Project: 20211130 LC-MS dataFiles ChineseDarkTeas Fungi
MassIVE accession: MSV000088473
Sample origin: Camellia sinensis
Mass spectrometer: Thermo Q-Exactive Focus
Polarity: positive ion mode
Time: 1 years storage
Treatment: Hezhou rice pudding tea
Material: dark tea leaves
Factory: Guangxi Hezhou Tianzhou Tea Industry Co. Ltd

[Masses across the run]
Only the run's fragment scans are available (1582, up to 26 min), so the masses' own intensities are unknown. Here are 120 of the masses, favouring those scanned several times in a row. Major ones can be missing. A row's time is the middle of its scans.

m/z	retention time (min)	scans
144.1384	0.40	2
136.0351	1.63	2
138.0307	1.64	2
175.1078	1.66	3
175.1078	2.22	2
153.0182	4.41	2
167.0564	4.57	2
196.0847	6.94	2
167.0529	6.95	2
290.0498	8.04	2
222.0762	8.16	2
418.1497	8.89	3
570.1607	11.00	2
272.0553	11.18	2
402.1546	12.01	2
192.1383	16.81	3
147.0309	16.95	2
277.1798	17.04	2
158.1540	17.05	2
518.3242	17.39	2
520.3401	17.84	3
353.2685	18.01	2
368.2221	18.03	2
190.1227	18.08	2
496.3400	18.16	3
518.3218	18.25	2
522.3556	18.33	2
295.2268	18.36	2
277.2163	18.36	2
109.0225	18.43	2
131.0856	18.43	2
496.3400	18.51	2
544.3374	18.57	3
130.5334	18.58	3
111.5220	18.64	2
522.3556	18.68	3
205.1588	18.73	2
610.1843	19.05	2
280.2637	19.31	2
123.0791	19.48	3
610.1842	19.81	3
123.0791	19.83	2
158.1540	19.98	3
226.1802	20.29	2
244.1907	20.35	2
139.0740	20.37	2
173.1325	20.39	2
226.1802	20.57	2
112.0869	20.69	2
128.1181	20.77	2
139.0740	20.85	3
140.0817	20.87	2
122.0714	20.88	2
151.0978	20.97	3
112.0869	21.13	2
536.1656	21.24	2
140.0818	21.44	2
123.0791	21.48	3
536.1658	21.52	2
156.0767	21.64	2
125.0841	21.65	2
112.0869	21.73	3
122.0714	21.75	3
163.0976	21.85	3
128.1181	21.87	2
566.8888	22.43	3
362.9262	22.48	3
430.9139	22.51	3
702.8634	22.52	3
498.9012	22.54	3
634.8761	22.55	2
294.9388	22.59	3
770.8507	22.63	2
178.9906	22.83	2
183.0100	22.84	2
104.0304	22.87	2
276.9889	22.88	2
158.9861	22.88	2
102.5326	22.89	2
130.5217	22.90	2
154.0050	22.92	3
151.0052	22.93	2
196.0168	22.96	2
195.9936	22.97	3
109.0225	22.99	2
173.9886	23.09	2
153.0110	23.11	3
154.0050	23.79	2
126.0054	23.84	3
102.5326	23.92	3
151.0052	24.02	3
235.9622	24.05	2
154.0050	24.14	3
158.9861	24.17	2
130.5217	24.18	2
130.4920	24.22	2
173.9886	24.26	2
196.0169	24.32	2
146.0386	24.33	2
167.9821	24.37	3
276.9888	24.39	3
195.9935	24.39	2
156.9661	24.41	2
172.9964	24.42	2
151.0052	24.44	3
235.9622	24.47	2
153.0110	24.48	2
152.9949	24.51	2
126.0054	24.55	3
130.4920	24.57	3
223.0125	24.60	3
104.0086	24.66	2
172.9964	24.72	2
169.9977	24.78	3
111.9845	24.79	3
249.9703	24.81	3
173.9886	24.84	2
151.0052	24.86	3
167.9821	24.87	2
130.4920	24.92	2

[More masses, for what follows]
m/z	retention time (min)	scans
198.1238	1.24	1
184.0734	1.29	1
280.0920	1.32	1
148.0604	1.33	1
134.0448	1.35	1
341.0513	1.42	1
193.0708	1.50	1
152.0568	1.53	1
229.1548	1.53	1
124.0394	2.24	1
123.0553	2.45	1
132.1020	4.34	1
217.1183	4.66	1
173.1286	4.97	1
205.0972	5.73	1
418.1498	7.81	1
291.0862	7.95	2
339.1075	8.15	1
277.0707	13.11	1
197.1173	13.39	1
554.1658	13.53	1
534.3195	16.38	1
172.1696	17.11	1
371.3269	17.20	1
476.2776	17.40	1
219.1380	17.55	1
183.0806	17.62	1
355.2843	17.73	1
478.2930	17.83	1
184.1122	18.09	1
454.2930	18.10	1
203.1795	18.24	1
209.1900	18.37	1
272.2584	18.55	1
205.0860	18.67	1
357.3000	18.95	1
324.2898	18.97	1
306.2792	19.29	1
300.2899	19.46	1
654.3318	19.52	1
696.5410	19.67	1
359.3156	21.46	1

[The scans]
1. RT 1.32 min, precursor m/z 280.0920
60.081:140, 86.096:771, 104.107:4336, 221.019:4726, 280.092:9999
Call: Glycero-3-phosphocholine, C[N+](C)(C)CCOP(=O)([O-])OCC(O)CO; C8H20NO6P, [M+Na]+. No standard was run.
Annotated peaks:
  m/z 86.096 C5H12N+
  m/z 104.107 C5H14NO+ choline
  m/z 221.019 C5H11NaO6P+ (loss of C3H9N)
  m/z 280.092 C8H20NNaO6P+ (precursor)
Possible structures for C8H20NO6P [M+Na]+ (probability):
  Glycero-3-phosphocholine, C[N+](C)(C)CCOP(=O)([O-])OCC(O)CO: 0.98
  something else: 0.02

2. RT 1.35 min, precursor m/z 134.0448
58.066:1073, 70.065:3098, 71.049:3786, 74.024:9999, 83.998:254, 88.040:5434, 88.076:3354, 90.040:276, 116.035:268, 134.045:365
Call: Aspartic acid, NC(CC(=O)O)C(=O)O; C4H7NO4, [M+H]+. No standard was run. Class: Carboxylic acids and derivatives.
Annotated peaks:
  m/z 74.024 C2H4NO2+ (loss of C2H4O2)
  m/z 88.040 C3H6NO2+ (loss of CH2O2)
  m/z 134.045 C4H8NO4+ (precursor)
Possible structures for C4H7NO4 [M+H]+ (probability):
  Aspartic acid, NC(CC(=O)O)C(=O)O: 0.91
  something else: 0.09

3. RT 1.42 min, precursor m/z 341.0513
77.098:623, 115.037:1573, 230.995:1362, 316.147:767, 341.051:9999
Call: Tentatively O=S(=O)(O)CC1OC(OCC(O)CO)C(O)C(O)C1O or a related isomer (C9H18O10S, [M+Na]+).

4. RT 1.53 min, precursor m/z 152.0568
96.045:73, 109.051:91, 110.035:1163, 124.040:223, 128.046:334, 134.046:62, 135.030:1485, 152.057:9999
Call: [M+H]+, C5H5N5O, Nc1nc(=O)c2[nH]cnc2[nH]1, guanine [level 2]. Class: Organoheterocyclic compounds > Imidazopyrimidines.
Annotated peaks:
  m/z 109.051 C4H5N4+ (loss of HNCO)
  m/z 110.035 C4H4N3O+ (loss of CH2N2)
  m/z 134.046 C5H4N5+ (loss of H2O)
  m/z 135.030 C5H3N4O+ (loss of NH3)
  m/z 152.057 C5H6N5O+ (precursor)

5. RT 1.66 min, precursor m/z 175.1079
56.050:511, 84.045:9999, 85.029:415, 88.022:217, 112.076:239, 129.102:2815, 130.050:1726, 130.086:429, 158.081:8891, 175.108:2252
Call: Likely Theanine, CCNC(=O)CCC(N)C(=O)O (C7H14N2O3, [M+H]+).
Annotated peaks:
  m/z 56.050 C3H6N+
  m/z 84.045 C4H6NO+ (loss of C3H9NO2)
  m/z 85.029 C4H5O2+ (loss of C3H10N2O)
  m/z 129.102 C6H13N2O+ (loss of CH2O2)
  m/z 130.050 C5H8NO3+ (loss of C2H7N)
  m/z 130.086 C6H12NO2+ (loss of CH3NO)
  m/z 158.081 C7H12NO3+ (loss of NH3)
  m/z 175.108 C7H15N2O3+ (precursor)
Possible structures for C7H14N2O3 [M+H]+ (probability):
  Theanine, CCNC(=O)CCC(N)C(=O)O: 0.88
  something else: 0.12

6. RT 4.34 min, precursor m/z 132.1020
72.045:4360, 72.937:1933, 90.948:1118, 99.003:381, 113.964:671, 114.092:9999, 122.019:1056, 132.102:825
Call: Tentatively 4-hydroxy-N,N-dimethylbutanamide, CN(C)C(=O)CCCO or a related isomer (C6H13NO2, [M+H]+).
Annotated peaks:
  m/z 72.045 C3H6NO+ (loss of C3H8O)
  m/z 114.092 C6H12NO+ (loss of H2O)
  m/z 132.102 C6H14NO2+ (precursor)

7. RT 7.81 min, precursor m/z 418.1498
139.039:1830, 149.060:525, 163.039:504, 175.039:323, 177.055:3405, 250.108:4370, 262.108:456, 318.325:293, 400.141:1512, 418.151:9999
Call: Likely CCN1C(=O)CCC1c1c(O)cc(O)c2c1OC(c1cc(O)c(O)c(O)c1)C(O)C2 or a close isomer (C21H23NO8, [M+H]+). Class: Flavonoids.
Annotated peaks:
  m/z 139.039 C7H7O3+
  m/z 149.060 C9H9O2+
  m/z 163.039 C9H7O3+
  m/z 175.039 C10H7O3+
  m/z 177.055 C10H9O3+
  m/z 250.108 C13H16NO4+
  m/z 262.108 C14H16NO4+
  m/z 400.141 C21H22NO7+ (loss of H2O)
  m/z 418.151 C21H24NO8+ (precursor)
Possible structures for C21H23NO8 [M+H]+ (probability):
  CCN1C(=O)CCC1c1c(O)cc(O)c2c1OC(c1cc(O)c(O)c(O)c1)C(O)C2: 0.36
  something else: 0.64

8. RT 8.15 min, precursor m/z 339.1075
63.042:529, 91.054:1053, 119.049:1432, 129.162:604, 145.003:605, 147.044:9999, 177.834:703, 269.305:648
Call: Tentatively 4-P-Coumaroylquinic acid, O=C(C=Cc1ccc(O)cc1)OC1C(O)CC(O)(C(=O)O)CC1O or a related isomer (C16H18O8, [M+H]+).
Annotated peaks:
  m/z 91.054 C7H7+
  m/z 119.049 C8H7O+
  m/z 147.044 C9H7O2+

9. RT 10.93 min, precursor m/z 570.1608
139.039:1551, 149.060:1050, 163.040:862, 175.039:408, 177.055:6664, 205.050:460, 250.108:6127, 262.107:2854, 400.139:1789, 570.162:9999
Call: Formula C28H27NO12, ion [M+H]+. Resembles Purines V-VIII gallate (c1(O)cc(C2Oc3c(c(O)cc(O)c3C3CCC(=O)N3CC)CC2OC(=O)c2cc(O)c(O)c(O)c2)cc(O)c1O) but not peak for peak; possibly an isomer.
Annotated peaks:
  m/z 139.039 C7H7O3+
  m/z 149.060 C9H9O2+
  m/z 163.040 C9H7O3+
  m/z 175.039 C10H7O3+
  m/z 177.055 C10H9O3+
  m/z 205.050 C11H9O4+
  m/z 250.108 C13H16NO4+
  m/z 262.107 C14H16NO4+
  m/z 400.139 C21H22NO7+
  m/z 570.162 C28H28NO12+ (precursor)

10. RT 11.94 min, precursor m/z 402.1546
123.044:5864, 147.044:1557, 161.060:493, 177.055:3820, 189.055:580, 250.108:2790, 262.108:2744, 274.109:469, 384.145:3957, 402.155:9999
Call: [M+H]+ of C21H23NO7. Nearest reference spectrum Puerins I-IV, C1(c2ccc(O)c(O)c2)Oc2c(c(O)cc(O)c2C2CCC(=O)N2CC)CC1O; the fit is partial, so an isomer is as likely.
Annotated peaks:
  m/z 123.044 C7H7O2+
  m/z 161.060 C10H9O2+
  m/z 177.055 C10H9O3+
  m/z 189.055 C11H9O3+
  m/z 250.108 C13H16NO4+
  m/z 262.108 C14H16NO4+
  m/z 384.145 C21H22NO6+ (loss of H2O)
  m/z 402.155 C21H24NO7+ (precursor)

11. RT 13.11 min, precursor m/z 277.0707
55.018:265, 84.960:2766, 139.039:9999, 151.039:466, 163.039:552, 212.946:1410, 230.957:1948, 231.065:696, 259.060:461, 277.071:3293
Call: Level 3: C14H12O6 | [M+H]+ | teadenol A or isomer | C=C1C=C(C(=O)O)OC2Cc3c(O)cc(O)cc3OC12. Belongs to Organoheterocyclic compounds > Benzopyrans.
Annotated peaks:
  m/z 55.018 C3H3O+
  m/z 139.039 C7H7O3+
  m/z 151.039 C8H7O3+
  m/z 163.039 C9H7O3+
  m/z 231.065 C13H11O4+ (loss of CH2O2)
  m/z 259.060 C14H11O5+ (loss of H2O)
  m/z 277.071 C14H13O6+ (precursor)

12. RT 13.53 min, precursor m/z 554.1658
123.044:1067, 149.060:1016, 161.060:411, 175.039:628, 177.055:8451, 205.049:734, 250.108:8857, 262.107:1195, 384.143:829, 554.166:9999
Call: C28H27NO11, [M+H]+: Purines I-IV gallate or an isomer (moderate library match). C1(c2c(O)cc(O)c3c2OC(c2ccc(O)c(O)c2)C(OC(=O)c2cc(O)c(O)c(O)c2)C3)CCC(=O)N1CC.
Annotated peaks:
  m/z 123.044 C7H7O2+
  m/z 177.055 C10H9O3+
  m/z 250.108 C13H16NO4+
  m/z 262.107 C14H16NO4+
  m/z 554.166 C28H28NO11+ (precursor)

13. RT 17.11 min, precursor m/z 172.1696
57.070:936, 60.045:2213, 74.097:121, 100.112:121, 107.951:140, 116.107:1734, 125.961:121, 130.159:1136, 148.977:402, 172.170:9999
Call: [M+H]+ of C10H21NO; best candidate, uncertain: N,N-Dibutylacetamide, CCCCN(CCCC)C(C)=O.
Annotated peaks:
  m/z 57.070 C4H9+
  m/z 60.045 C2H6NO+
  m/z 74.097 C4H12N+ (loss of C6H10O)
  m/z 100.112 C6H14N+ (loss of C4H8O)
  m/z 116.107 C6H14NO+ (loss of C4H8)
  m/z 130.159 C8H20N+ (loss of C2H2O)
  m/z 172.170 C10H22NO+ (precursor)
Possible structures for C10H21NO [M+H]+ (probability):
  N,N-Dibutylacetamide, CCCCN(CCCC)C(C)=O: 0.70
  something else: 0.30

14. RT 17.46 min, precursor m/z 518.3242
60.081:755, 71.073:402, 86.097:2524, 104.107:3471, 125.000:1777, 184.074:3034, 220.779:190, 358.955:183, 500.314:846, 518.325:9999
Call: [M+H]+ of LPC 18:3, C26H48NO7P (rule-based lipid annotation).
Annotated peaks:
  m/z 60.081 C3H10N+
  m/z 86.097 C5H12N+
  m/z 104.107 C5H14NO+
  m/z 125.000 C2H6O4P+
  m/z 184.074 C5H15NO4P+
  m/z 500.314 C26H47NO6P+ (loss of H2O)
  m/z 518.325 C26H49NO7P+ (precursor)

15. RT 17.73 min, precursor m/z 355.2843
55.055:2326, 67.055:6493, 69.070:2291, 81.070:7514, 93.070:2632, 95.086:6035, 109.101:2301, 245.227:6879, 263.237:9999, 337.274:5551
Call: Level 3: C21H38O4 | [M+H]+ | MG 18:2 or isomer.
Annotated peaks:
  m/z 81.070 C6H9+
  m/z 93.070 C7H9+
  m/z 95.086 C7H11+
  m/z 109.101 C8H13+
  m/z 245.227 C18H29+
  m/z 263.237 C18H31O+ (loss of C3H8O3)
  m/z 337.274 C21H37O3+ (loss of H2O)

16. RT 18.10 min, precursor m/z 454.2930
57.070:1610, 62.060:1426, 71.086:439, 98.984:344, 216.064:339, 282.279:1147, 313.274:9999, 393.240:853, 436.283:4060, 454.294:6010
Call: Lipid: LPE 16:0 (C21H44NO7P, [M+H]+).
Annotated peaks:
  m/z 57.070 C4H9+
  m/z 62.060 C2H8NO+
  m/z 71.086 C5H11+
  m/z 282.279 C18H36NO+
  m/z 313.274 C19H37O3+
  m/z 393.240 C19H38O6P+ (loss of C2H7NO)
  m/z 436.283 C21H43NO6P+ (loss of H2O)
  m/z 454.294 C21H45NO7P+ (precursor)

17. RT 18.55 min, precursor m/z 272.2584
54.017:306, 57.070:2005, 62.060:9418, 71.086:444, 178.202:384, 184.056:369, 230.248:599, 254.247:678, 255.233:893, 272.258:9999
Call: Level 3: NAE 14:0 | C16H33NO2 | [M+H]+. The spectrum gives chain length, not branching or attachment site.
Annotated peaks:
  m/z 57.070 C4H9+
  m/z 62.060 C2H8NO+
  m/z 71.086 C5H11+
  m/z 230.248 C14H32NO+ (loss of C2H2O)
  m/z 254.247 C16H32NO+ (loss of H2O)
  m/z 255.233 C16H31O2+ (loss of NH3)
  m/z 272.258 C16H34NO2+ (precursor)

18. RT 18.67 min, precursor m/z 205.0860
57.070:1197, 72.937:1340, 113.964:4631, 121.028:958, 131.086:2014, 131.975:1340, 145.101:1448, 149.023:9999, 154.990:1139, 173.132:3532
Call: Likely Monobutyl phthalate, CCCCOC(=O)c1ccccc1C(=O)O (C12H14O4, [M+H-H2O]+). Class: Benzene and substituted derivatives.
Annotated peaks:
  m/z 57.070 C4H9+
  m/z 121.028 C7H5O2+ (loss of C5H8O)
  m/z 131.086 C10H11+ (loss of C2H2O3)
  m/z 149.023 C8H5O3+ (loss of C4H8)
Possible structures for C12H14O4 [M+H-H2O]+ (probability):
  Monobutyl phthalate, CCCCOC(=O)c1ccccc1C(=O)O: 0.71
  something else: 0.29

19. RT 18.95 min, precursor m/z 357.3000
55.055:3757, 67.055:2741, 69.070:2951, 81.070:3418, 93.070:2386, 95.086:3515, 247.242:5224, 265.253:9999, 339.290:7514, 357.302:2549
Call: Lipid MG 18:1 (C21H40O4, [M+H]+); chains and positions are not fixed.
Annotated peaks:
  m/z 55.055 C4H7+
  m/z 67.055 C5H7+
  m/z 69.070 C5H9+
  m/z 81.070 C6H9+
  m/z 93.070 C7H9+
  m/z 95.086 C7H11+
  m/z 247.242 C18H31+
  m/z 265.253 C18H33O+ (loss of C3H8O3)
  m/z 339.290 C21H39O3+ (loss of H2O)
  m/z 357.302 C21H41O4+ (precursor)

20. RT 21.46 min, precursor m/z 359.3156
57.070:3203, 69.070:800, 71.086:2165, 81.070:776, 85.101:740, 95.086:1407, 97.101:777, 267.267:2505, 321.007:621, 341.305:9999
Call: Tentative: MG 18:0 (C21H42O4, [M+H]+).
Annotated peaks:
  m/z 57.070 C4H9+
  m/z 69.070 C5H9+
  m/z 71.086 C5H11+
  m/z 81.070 C6H9+
  m/z 85.101 C6H13+
  m/z 95.086 C7H11+
  m/z 97.101 C7H13+
  m/z 341.305 C21H41O3+ (loss of H2O)

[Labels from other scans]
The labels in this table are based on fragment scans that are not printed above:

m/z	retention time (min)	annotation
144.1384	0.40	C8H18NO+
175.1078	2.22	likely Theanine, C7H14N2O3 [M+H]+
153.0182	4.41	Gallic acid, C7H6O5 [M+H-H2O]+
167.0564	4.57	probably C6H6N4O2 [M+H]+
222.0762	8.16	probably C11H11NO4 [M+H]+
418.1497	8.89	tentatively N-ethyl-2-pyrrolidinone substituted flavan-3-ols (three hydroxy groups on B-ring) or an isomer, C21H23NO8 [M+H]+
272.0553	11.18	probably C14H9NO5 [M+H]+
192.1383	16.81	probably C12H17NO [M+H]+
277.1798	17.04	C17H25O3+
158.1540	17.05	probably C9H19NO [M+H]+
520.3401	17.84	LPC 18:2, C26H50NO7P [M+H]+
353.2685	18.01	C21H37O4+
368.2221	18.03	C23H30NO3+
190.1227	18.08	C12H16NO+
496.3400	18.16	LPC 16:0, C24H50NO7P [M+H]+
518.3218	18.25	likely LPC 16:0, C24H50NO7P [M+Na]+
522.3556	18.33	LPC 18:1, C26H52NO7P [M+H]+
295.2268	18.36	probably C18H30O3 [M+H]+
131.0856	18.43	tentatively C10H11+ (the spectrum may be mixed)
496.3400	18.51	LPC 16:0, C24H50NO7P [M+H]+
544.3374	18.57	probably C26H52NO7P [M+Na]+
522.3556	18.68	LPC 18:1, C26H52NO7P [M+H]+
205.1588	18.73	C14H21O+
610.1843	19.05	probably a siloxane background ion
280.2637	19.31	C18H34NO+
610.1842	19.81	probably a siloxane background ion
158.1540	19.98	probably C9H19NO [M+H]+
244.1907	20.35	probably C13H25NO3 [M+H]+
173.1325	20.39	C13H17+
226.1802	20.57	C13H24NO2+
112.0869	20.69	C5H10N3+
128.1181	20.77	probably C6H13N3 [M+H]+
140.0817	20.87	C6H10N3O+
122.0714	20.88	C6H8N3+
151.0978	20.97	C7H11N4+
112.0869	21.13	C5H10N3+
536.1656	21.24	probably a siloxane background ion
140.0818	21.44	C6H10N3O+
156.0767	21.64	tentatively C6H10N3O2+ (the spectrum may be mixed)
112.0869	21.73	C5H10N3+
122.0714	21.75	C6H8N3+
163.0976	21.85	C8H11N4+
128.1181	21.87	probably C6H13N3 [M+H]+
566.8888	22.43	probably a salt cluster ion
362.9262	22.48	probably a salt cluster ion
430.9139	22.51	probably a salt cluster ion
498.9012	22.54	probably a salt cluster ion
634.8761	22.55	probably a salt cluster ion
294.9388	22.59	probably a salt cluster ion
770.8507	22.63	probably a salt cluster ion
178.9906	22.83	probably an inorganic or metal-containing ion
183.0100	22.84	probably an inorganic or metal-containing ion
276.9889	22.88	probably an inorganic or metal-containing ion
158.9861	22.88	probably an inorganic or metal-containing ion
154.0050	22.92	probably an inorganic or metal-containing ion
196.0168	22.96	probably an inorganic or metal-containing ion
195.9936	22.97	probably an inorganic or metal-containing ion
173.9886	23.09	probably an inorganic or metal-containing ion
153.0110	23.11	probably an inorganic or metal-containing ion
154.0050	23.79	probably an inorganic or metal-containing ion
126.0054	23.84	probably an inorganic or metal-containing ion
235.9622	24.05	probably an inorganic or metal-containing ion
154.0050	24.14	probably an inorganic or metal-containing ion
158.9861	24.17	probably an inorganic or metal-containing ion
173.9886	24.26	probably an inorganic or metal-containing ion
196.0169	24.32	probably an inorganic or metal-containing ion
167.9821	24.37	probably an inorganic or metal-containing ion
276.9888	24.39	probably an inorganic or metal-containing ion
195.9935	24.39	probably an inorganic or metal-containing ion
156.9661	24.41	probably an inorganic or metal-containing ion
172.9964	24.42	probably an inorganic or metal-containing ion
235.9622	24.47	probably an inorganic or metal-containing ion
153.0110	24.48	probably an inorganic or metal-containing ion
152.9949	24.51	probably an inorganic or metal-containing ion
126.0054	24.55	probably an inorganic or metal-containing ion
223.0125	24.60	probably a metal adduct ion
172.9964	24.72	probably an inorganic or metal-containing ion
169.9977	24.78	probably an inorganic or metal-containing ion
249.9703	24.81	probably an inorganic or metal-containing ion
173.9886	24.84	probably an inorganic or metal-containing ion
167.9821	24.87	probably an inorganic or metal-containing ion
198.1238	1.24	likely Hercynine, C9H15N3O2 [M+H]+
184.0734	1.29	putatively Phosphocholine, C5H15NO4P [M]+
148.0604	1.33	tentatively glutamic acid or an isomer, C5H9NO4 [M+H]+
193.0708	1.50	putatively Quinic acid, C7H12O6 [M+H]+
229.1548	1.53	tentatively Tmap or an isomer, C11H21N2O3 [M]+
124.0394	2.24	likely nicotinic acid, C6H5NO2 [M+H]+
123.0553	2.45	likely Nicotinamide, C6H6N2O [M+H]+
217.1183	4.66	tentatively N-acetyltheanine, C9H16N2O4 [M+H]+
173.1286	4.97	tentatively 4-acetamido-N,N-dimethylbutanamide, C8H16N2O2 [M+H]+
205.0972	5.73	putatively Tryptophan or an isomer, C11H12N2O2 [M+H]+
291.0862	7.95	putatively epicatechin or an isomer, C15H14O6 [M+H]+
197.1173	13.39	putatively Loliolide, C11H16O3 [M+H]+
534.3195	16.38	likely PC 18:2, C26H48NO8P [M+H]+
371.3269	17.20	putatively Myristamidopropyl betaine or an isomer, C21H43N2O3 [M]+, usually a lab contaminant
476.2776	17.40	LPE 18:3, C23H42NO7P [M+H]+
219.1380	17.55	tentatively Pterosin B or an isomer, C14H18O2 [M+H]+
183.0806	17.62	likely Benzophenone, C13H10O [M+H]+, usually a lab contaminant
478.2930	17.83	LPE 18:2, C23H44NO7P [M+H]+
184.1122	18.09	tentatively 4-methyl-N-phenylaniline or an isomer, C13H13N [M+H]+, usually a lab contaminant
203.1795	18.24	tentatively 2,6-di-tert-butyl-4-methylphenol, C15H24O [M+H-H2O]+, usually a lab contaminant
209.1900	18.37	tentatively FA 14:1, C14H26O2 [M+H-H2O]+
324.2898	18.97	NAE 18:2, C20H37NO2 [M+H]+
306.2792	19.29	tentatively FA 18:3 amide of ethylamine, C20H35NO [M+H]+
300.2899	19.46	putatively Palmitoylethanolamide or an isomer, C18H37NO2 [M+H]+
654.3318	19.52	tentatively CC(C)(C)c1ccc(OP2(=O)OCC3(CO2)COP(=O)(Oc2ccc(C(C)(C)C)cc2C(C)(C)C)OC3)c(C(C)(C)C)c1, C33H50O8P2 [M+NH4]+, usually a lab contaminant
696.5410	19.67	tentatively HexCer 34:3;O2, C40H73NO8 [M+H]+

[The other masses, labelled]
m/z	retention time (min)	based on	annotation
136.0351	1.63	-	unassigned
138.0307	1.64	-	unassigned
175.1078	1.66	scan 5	likely Theanine, C7H14N2O3 [M+H]+
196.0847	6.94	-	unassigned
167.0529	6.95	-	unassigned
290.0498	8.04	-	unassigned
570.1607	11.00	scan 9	tentatively Purines V-VIII gallate or an isomer, C28H27NO12 [M+H]+
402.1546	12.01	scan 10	tentatively Puerins I-IV or an isomer, C21H23NO7 [M+H]+
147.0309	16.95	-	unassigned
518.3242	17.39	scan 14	LPC 18:3, C26H48NO7P [M+H]+
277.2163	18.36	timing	probably [M+H-H2O]+ of the molecule that gives 295.2268 (C18H30O3)
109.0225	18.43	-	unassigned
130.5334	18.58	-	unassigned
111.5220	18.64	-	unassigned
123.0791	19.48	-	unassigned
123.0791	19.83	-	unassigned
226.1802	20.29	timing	probably [M+H-H2O]+ of the molecule that gives 244.1907 (C13H25NO3)
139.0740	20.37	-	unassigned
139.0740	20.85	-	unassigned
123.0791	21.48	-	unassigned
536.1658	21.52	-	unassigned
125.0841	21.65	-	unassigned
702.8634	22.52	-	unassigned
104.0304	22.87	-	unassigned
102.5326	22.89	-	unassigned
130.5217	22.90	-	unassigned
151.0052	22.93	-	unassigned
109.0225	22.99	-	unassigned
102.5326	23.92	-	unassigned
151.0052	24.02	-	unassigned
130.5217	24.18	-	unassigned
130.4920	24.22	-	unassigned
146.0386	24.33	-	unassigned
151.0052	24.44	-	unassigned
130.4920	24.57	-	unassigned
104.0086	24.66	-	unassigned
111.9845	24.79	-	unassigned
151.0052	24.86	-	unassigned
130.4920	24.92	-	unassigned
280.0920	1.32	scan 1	Glycero-3-phosphocholine, C8H20NO6P [M+Na]+
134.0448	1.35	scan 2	Aspartic acid, C4H7NO4 [M+H]+
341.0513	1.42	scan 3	tentatively O=S(=O)(O)CC1OC(OCC(O)CO)C(O)C(O)C1O or an isomer, C9H18O10S [M+Na]+
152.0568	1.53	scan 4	putatively guanine, C5H5N5O [M+H]+
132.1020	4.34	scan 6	tentatively 4-hydroxy-N,N-dimethylbutanamide or an isomer, C6H13NO2 [M+H]+
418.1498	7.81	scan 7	likely CCN1C(=O)CCC1c1c(O)cc(O)c2c1OC(c1cc(O)c(O)c(O)c1)C(O)C2 or an isomer, C21H23NO8 [M+H]+
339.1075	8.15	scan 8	tentatively 4-P-Coumaroylquinic acid or an isomer, C16H18O8 [M+H]+
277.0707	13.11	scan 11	tentatively teadenol A or an isomer, C14H12O6 [M+H]+
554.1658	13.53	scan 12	tentatively Purines I-IV gallate or an isomer, C28H27NO11 [M+H]+
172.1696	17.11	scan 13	tentatively N,N-Dibutylacetamide, C10H21NO [M+H]+, usually a lab contaminant
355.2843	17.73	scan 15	tentatively MG 18:2 or an isomer, C21H38O4 [M+H]+
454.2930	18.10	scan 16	LPE 16:0, C21H44NO7P [M+H]+
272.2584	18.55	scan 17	NAE 14:0, C16H33NO2 [M+H]+
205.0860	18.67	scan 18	likely Monobutyl phthalate, C12H14O4 [M+H-H2O]+, usually a lab contaminant
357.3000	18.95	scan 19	MG 18:1, C21H40O4 [M+H]+
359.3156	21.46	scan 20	tentatively MG 18:0 or an isomer, C21H42O4 [M+H]+

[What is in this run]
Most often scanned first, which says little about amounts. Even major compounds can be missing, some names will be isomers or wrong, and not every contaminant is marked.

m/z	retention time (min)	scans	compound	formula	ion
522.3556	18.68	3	LPC 18:1	C26H52NO7P	[M+H]+
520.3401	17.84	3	LPC 18:2	C26H50NO7P	[M+H]+
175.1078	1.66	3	likely Theanine	C7H14N2O3	[M+H]+
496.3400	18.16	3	LPC 16:0	C24H50NO7P	[M+H]+
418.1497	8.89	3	tentatively N-ethyl-2-pyrrolidinone substituted flavan-3-ols (three hydroxy groups on B-ring) or an isomer	C21H23NO8	[M+H]+
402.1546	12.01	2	tentatively Puerins I-IV or an isomer	C21H23NO7	[M+H]+
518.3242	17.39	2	LPC 18:3	C26H48NO7P	[M+H]+
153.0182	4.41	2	Gallic acid	C7H6O5	[M+H-H2O]+
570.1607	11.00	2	tentatively Purines V-VIII gallate or an isomer	C28H27NO12	[M+H]+
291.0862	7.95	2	putatively epicatechin or an isomer	C15H14O6	[M+H]+
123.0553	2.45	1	likely Nicotinamide	C6H6N2O	[M+H]+
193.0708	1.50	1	putatively Quinic acid	C7H12O6	[M+H]+
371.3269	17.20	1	putatively Myristamidopropyl betaine or an isomer, usually a lab contaminant	C21H43N2O3	[M]+
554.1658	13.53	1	tentatively Purines I-IV gallate or an isomer	C28H27NO11	[M+H]+
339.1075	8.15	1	tentatively 4-P-Coumaroylquinic acid or an isomer	C16H18O8	[M+H]+
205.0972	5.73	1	putatively Tryptophan or an isomer	C11H12N2O2	[M+H]+
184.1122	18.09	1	tentatively 4-methyl-N-phenylaniline or an isomer, usually a lab contaminant	C13H13N	[M+H]+
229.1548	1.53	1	tentatively Tmap or an isomer	C11H21N2O3	[M]+
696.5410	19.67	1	tentatively HexCer 34:3;O2	C40H73NO8	[M+H]+
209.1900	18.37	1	tentatively FA 14:1	C14H26O2	[M+H-H2O]+
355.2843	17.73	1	tentatively MG 18:2 or an isomer	C21H38O4	[M+H]+
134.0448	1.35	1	Aspartic acid	C4H7NO4	[M+H]+
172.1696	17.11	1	tentatively N,N-Dibutylacetamide, usually a lab contaminant	C10H21NO	[M+H]+
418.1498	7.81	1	likely CCN1C(=O)CCC1c1c(O)cc(O)c2c1OC(c1cc(O)c(O)c(O)c1)C(O)C2 or an isomer	C21H23NO8	[M+H]+
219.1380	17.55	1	tentatively Pterosin B or an isomer	C14H18O2	[M+H]+
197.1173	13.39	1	putatively Loliolide	C11H16O3	[M+H]+
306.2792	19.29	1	tentatively FA 18:3 amide of ethylamine	C20H35NO	[M+H]+
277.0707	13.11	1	tentatively teadenol A or an isomer	C14H12O6	[M+H]+
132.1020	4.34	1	tentatively 4-hydroxy-N,N-dimethylbutanamide or an isomer	C6H13NO2	[M+H]+
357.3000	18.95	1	MG 18:1	C21H40O4	[M+H]+
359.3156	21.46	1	tentatively MG 18:0 or an isomer	C21H42O4	[M+H]+
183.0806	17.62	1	likely Benzophenone, usually a lab contaminant	C13H10O	[M+H]+
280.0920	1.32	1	Glycero-3-phosphocholine	C8H20NO6P	[M+Na]+
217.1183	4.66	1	tentatively N-acetyltheanine	C9H16N2O4	[M+H]+
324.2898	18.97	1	NAE 18:2	C20H37NO2	[M+H]+
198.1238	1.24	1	likely Hercynine	C9H15N3O2	[M+H]+
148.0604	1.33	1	tentatively glutamic acid or an isomer	C5H9NO4	[M+H]+
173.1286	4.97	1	tentatively 4-acetamido-N,N-dimethylbutanamide	C8H16N2O2	[M+H]+
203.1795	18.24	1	tentatively 2,6-di-tert-butyl-4-methylphenol, usually a lab contaminant	C15H24O	[M+H-H2O]+
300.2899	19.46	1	putatively Palmitoylethanolamide or an isomer	C18H37NO2	[M+H]+
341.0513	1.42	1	tentatively O=S(=O)(O)CC1OC(OCC(O)CO)C(O)C(O)C1O or an isomer	C9H18O10S	[M+Na]+
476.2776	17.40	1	LPE 18:3	C23H42NO7P	[M+H]+
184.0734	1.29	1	putatively Phosphocholine	C5H15NO4P	[M]+
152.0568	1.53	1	putatively guanine	C5H5N5O	[M+H]+
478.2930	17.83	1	LPE 18:2	C23H44NO7P	[M+H]+
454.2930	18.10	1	LPE 16:0	C21H44NO7P	[M+H]+
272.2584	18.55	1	NAE 14:0	C16H33NO2	[M+H]+
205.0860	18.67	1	likely Monobutyl phthalate, usually a lab contaminant	C12H14O4	[M+H-H2O]+
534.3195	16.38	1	likely PC 18:2	C26H48NO8P	[M+H]+
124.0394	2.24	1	likely nicotinic acid	C6H5NO2	[M+H]+
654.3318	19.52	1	tentatively CC(C)(C)c1ccc(OP2(=O)OCC3(CO2)COP(=O)(Oc2ccc(C(C)(C)C)cc2C(C)(C)C)OC3)c(C(C)(C)C)c1, usually a lab contaminant	C33H50O8P2	[M+NH4]+